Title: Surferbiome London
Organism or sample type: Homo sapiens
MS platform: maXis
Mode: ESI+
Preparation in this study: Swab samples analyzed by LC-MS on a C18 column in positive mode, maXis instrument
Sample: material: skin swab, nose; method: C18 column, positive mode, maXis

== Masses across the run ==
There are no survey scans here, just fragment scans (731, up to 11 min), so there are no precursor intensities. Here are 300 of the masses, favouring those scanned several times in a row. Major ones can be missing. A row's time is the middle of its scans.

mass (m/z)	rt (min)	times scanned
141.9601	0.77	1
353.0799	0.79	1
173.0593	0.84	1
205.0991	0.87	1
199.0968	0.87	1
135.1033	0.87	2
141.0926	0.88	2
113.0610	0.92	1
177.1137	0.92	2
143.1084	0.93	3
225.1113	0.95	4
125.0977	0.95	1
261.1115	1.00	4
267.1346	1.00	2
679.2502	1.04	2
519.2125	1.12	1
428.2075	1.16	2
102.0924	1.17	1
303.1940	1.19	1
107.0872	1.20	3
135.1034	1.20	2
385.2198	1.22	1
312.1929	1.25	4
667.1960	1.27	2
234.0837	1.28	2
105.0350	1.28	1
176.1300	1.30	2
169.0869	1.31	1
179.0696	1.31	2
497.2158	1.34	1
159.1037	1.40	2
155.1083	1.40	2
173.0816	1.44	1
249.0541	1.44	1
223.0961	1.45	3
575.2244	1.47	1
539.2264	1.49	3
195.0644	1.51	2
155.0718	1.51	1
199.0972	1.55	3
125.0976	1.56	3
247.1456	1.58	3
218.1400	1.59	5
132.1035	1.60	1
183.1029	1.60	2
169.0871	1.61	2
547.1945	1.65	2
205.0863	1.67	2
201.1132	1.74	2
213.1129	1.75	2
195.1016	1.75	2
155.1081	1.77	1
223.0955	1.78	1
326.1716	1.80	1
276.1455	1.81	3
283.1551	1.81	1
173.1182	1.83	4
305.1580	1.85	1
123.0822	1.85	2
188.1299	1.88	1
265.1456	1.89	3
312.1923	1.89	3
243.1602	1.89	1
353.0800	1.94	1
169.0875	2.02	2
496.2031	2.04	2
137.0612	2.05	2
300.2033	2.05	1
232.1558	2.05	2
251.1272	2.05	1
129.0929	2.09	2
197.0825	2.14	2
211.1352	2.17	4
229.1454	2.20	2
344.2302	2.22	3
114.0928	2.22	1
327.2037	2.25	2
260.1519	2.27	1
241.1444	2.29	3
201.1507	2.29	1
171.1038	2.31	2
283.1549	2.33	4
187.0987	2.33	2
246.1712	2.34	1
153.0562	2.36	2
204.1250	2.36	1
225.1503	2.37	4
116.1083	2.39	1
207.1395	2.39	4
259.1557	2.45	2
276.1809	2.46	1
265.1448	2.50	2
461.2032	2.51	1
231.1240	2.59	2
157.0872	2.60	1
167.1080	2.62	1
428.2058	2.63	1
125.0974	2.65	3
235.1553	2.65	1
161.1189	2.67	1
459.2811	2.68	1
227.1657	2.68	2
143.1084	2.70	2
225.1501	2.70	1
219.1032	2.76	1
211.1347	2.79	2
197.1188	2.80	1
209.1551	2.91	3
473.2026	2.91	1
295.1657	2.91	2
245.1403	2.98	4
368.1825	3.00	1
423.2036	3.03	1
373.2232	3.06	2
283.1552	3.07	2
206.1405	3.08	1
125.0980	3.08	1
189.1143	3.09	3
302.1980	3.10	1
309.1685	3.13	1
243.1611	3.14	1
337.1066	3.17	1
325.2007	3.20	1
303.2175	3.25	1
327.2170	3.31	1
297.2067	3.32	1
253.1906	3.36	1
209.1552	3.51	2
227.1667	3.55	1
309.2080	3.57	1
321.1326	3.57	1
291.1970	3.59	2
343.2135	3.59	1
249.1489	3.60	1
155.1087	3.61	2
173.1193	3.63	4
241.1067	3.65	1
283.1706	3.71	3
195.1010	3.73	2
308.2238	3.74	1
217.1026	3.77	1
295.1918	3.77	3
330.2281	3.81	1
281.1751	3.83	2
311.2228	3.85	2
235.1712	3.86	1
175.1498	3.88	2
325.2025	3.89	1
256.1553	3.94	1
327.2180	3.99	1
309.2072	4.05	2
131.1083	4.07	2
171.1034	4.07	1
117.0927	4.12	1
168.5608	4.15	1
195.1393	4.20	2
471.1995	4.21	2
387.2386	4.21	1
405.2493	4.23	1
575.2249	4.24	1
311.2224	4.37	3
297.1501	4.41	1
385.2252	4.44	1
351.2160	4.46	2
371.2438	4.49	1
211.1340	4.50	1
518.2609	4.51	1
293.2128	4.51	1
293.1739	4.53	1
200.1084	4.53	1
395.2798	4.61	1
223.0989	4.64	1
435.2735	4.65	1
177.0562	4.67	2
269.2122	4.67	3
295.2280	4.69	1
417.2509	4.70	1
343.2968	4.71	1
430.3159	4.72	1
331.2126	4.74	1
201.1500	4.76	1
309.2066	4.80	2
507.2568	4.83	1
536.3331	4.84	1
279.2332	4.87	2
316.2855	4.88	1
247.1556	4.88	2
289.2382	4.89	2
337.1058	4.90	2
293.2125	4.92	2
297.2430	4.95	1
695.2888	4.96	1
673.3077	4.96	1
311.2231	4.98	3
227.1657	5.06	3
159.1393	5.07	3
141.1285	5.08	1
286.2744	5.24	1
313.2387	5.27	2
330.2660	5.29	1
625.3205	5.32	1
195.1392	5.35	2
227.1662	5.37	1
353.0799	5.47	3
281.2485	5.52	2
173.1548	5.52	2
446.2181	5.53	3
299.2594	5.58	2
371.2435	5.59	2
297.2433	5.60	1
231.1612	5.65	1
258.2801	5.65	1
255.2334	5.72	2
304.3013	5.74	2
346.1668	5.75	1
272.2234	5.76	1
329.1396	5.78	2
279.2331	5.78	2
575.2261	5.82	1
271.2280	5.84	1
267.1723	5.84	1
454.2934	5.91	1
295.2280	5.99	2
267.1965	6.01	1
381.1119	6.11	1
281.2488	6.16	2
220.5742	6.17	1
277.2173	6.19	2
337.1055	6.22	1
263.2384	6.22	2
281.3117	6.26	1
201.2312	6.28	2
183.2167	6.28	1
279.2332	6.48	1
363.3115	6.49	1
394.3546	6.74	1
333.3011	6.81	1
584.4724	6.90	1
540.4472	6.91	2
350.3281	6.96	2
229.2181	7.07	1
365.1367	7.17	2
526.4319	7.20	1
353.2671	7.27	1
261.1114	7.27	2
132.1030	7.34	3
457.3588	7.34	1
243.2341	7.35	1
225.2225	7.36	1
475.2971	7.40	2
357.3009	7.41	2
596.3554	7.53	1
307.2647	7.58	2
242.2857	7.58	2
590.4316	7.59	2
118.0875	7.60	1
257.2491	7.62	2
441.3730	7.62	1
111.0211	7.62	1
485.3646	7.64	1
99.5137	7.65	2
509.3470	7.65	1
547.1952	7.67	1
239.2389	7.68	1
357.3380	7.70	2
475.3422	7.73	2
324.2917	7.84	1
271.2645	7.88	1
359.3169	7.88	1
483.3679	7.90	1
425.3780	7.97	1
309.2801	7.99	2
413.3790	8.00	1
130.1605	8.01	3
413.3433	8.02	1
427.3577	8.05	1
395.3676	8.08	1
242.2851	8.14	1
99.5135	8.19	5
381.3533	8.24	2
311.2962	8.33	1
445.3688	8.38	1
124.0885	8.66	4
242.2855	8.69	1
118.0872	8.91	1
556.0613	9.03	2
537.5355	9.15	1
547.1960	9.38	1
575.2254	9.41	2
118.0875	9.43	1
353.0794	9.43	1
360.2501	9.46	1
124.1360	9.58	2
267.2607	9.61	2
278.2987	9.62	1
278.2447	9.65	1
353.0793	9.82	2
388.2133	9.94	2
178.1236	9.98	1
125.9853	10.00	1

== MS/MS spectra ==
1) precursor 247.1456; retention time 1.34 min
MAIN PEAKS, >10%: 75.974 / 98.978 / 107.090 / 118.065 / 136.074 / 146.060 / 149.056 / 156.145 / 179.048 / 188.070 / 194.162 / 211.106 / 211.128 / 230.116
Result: [M]+ of C14H19N2O2; best candidate, uncertain: Hypaphorine, C[N+](C)(C)C(Cc1c[nH]c2ccccc12)C(=O)O. Much of the strong signal is not assigned to this ion.

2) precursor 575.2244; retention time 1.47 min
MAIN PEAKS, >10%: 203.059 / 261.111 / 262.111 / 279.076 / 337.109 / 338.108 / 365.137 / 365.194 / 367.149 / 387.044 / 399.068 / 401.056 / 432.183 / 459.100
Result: Likely formula C31H36O9 ([M+Na]+, ion C31H36NaO9+). This scan alone may not settle the call.
Fragment ions:
- 261.111 C15H17O4+
- 279.076 C19H12NaO+
- 365.137 C22H21O5+
- 367.149 C20H24NaO5+
- 387.044 C20H12NaO7+ (C11H24O2 lost)
- 459.100 C24H20NaO8+ (C7H16O lost)

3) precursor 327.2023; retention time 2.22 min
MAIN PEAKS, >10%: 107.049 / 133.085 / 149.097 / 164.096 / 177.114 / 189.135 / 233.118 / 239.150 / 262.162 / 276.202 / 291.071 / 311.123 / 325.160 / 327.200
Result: [M+H]+ of C14H30O8; best candidate, uncertain: heptaethylene glycol, OCCOCCOCCOCCOCCOCCOCCO. Much of the strong signal is not assigned to this ion.

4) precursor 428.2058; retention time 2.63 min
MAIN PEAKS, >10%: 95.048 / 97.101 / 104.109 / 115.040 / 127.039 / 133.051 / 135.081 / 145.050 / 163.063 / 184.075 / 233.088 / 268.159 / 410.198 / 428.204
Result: Probably LPC 9:1;O2, C17H34NO9P, as [M+H]+. This scan alone may not settle the call.
Fragment ions:
- 95.048 C6H7O+
- 97.101 C7H13+
- 115.040 C8H5N+•
- 127.039 C6H7O3+
- 133.051 C8H7NO+•
- 163.063 C9H9NO2+•
- 184.075 C12H10NO+
- 428.204 C17H35NO9P+ precursor

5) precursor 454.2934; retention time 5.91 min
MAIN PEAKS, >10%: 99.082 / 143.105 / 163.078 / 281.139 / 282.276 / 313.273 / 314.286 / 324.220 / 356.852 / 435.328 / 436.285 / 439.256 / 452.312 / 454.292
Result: Lipid: LPE 16:0 (C21H44NO7P, [M+H]+).
Fragment ions:
- 282.276 C18H36NO+ (C3H9O6P lost)
- 313.273 C19H37O3+ (C2H8NO4P lost)
- 454.292 C21H45NO7P+ precursor

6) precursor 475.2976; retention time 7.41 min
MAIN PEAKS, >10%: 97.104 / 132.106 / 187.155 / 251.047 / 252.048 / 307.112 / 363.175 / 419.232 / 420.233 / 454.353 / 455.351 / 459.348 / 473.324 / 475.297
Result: Likely formula C28H43O4P ([M+H]+, ion C28H44O4P+).

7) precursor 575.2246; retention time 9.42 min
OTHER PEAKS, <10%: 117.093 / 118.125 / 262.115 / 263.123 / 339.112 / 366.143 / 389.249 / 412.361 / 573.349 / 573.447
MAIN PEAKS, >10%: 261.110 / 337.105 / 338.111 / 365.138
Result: Likely formula C31H36O9 ([M+Na]+, ion C31H36NaO9+).
Fragment ions:
- 261.110 C15H17O4+
- 263.123 C13H20NaO4+
- 365.138 C22H21O5+

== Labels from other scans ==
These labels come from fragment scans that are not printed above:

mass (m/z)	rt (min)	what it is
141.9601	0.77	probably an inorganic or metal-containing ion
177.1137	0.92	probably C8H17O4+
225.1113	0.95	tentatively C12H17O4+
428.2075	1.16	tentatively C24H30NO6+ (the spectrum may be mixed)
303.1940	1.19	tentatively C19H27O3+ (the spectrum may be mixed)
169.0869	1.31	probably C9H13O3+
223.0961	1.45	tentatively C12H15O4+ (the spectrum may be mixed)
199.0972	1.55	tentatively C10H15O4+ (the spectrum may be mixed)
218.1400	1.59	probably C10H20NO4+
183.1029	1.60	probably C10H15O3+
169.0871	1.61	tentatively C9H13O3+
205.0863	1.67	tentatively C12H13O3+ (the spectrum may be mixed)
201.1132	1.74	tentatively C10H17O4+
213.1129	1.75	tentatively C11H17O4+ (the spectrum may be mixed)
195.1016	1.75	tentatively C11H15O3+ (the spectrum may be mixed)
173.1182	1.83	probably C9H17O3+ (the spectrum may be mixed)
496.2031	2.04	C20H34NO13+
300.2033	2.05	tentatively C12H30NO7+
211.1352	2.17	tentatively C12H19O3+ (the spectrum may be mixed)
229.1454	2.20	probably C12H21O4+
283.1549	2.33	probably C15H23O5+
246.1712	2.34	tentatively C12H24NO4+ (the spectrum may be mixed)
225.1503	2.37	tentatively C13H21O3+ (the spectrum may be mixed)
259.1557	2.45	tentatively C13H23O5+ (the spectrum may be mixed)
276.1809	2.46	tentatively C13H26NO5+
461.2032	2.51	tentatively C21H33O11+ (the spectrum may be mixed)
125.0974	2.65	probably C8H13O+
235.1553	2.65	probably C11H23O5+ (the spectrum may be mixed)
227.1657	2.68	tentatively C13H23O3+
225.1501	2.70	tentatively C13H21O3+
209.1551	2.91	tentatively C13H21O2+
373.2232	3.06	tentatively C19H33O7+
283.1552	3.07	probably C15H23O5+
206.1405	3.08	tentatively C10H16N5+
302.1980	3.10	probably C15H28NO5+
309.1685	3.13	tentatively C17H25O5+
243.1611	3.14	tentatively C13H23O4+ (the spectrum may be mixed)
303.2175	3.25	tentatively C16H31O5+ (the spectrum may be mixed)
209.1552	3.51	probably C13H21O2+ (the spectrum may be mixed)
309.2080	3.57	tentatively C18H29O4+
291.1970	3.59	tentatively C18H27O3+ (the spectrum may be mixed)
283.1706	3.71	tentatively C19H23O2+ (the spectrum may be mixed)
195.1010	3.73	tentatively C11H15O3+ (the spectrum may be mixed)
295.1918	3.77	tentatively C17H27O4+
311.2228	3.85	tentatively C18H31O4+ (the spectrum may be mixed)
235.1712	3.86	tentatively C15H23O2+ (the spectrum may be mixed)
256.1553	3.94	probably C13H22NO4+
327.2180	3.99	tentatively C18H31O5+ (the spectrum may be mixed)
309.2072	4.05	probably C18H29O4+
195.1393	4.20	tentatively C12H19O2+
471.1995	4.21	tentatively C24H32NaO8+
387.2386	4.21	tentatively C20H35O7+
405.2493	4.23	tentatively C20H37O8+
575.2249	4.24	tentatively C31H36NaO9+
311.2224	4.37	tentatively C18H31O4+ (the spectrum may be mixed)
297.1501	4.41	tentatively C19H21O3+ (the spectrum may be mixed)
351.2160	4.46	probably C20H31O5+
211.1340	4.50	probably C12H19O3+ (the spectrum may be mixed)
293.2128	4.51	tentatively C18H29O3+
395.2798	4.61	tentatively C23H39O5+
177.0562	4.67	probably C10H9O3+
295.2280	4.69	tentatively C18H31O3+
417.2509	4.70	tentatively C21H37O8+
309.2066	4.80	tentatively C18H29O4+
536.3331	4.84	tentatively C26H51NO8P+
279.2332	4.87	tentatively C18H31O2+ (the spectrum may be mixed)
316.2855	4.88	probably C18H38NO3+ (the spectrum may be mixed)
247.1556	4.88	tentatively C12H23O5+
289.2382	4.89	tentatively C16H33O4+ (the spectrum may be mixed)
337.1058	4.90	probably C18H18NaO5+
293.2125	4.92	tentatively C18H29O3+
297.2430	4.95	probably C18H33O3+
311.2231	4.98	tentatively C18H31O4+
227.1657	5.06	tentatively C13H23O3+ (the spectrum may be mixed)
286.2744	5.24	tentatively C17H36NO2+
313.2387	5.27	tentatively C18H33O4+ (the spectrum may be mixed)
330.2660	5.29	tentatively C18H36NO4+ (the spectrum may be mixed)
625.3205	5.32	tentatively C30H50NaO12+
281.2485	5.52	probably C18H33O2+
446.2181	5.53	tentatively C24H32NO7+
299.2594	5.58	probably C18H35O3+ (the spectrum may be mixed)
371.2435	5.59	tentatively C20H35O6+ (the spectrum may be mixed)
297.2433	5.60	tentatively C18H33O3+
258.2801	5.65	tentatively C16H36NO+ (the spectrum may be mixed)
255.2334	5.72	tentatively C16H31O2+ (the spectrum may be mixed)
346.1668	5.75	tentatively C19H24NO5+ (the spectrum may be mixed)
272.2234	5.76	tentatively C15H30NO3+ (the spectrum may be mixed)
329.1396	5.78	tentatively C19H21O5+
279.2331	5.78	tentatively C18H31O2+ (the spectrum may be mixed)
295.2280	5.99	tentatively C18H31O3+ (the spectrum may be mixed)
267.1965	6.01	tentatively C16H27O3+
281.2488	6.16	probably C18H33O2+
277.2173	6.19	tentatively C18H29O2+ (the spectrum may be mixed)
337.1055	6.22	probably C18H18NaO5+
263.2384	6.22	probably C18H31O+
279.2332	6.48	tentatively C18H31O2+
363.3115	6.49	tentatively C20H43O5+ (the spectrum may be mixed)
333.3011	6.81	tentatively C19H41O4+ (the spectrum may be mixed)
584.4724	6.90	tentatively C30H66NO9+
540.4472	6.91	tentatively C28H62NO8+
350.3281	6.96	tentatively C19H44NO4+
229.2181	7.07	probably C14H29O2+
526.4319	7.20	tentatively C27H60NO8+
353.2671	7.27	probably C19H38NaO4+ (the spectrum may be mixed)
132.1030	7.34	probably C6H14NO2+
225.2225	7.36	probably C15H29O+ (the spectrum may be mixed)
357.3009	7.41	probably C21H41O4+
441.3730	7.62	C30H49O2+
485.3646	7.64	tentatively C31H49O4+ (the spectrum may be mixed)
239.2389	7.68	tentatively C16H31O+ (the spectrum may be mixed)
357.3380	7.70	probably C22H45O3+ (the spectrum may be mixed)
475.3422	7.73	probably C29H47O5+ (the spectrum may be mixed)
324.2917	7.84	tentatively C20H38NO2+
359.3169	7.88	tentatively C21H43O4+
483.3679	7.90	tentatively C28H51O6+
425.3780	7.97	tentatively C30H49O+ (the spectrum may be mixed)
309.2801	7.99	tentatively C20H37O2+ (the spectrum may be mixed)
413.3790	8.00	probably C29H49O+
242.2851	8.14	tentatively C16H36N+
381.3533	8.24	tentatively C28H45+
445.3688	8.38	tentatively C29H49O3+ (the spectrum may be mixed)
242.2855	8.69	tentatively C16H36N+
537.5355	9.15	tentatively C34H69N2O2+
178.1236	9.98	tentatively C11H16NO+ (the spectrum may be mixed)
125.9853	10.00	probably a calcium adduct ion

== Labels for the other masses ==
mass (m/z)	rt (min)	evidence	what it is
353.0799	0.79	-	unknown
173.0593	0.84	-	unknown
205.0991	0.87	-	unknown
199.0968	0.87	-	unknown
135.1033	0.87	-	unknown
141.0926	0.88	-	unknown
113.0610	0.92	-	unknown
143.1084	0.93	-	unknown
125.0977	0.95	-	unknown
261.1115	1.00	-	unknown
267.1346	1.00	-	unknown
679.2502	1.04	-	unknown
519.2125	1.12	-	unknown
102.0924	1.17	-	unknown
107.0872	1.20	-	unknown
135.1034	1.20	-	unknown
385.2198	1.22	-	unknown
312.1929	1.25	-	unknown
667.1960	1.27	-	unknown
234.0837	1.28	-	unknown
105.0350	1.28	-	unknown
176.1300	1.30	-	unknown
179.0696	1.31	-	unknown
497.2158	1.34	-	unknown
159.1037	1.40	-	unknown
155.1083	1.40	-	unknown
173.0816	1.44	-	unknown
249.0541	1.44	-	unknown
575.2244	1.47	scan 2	probably C31H36O9 [M+Na]+
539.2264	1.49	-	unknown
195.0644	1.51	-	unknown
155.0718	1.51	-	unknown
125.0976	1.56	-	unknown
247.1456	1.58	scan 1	tentatively Hypaphorine, C14H19N2O2 [M]+ (the spectrum may be mixed)
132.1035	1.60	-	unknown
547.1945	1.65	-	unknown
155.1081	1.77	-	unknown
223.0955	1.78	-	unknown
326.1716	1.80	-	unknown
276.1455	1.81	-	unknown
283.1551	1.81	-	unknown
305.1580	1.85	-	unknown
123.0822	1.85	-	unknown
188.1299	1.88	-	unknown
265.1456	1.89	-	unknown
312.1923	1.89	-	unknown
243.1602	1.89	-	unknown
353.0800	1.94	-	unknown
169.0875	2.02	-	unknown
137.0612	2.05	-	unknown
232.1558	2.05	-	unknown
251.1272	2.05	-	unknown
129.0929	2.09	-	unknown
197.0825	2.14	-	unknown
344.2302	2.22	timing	probably [M+NH4]+ of the molecule that gives 327.2037 (tentatively heptaethylene glycol), usually a lab contaminant
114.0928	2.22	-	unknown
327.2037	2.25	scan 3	tentatively heptaethylene glycol, C14H30O8 [M+H]+ (the spectrum may be mixed), usually a lab contaminant
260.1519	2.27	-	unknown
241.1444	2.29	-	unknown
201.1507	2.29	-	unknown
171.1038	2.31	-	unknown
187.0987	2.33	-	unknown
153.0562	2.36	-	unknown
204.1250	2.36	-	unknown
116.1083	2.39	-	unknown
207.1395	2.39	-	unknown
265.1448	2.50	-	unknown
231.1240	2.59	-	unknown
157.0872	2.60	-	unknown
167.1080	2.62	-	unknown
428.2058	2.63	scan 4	likely LPC 9:1;O2, C17H34NO9P [M+H]+
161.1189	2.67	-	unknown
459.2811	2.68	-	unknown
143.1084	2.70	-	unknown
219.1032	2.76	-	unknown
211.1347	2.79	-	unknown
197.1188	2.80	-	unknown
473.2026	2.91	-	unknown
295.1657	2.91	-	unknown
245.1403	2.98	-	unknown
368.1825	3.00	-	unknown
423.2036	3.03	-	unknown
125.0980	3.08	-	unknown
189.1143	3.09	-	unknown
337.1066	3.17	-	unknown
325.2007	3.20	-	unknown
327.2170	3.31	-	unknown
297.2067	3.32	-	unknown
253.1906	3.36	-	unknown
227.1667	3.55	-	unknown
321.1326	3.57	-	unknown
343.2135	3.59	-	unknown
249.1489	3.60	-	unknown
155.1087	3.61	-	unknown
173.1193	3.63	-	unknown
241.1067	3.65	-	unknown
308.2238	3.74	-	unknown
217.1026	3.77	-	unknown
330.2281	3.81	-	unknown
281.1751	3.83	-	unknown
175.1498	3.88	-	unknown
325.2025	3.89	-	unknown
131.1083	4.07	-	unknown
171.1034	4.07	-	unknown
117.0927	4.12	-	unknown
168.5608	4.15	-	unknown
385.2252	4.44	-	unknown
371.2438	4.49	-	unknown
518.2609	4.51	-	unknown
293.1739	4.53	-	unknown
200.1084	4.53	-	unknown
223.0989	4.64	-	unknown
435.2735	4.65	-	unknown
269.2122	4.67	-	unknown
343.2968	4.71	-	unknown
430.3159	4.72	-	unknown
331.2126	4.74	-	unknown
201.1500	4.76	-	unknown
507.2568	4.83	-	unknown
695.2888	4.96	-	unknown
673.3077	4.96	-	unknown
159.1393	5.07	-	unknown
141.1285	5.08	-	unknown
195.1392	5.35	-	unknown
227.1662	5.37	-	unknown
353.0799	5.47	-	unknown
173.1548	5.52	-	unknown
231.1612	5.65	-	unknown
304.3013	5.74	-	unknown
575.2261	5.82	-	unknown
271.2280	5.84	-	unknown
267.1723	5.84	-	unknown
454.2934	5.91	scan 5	LPE 16:0, C21H44NO7P [M+H]+
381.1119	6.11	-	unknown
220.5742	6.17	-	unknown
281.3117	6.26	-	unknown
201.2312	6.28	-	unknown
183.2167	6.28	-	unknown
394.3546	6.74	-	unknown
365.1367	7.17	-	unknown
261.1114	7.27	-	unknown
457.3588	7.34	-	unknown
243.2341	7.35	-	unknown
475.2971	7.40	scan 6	probably C28H43O4P [M+H]+
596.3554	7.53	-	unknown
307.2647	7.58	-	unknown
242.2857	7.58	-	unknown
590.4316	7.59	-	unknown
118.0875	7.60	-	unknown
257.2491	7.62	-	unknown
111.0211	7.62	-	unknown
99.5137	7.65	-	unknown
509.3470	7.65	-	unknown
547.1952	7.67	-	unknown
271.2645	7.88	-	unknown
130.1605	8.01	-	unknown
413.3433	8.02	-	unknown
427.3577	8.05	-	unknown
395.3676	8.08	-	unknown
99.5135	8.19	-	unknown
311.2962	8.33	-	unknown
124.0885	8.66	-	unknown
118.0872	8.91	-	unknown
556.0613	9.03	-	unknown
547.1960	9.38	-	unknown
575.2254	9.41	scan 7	probably C31H36O9 [M+Na]+
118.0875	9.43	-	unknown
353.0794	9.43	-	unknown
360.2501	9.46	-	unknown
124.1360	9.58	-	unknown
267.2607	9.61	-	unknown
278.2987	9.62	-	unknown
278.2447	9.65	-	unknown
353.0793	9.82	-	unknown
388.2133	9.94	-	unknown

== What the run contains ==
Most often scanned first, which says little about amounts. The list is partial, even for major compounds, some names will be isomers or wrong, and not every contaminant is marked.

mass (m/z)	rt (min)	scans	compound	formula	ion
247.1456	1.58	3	tentatively Hypaphorine (the spectrum may be mixed)	C14H19N2O2	[M]+
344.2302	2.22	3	tentatively heptaethylene glycol (the spectrum may be mixed), usually a lab contaminant	C14H30O8	probably [M+NH4]+
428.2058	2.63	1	likely LPC 9:1;O2	C17H34NO9P	[M+H]+
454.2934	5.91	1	LPE 16:0	C21H44NO7P	[M+H]+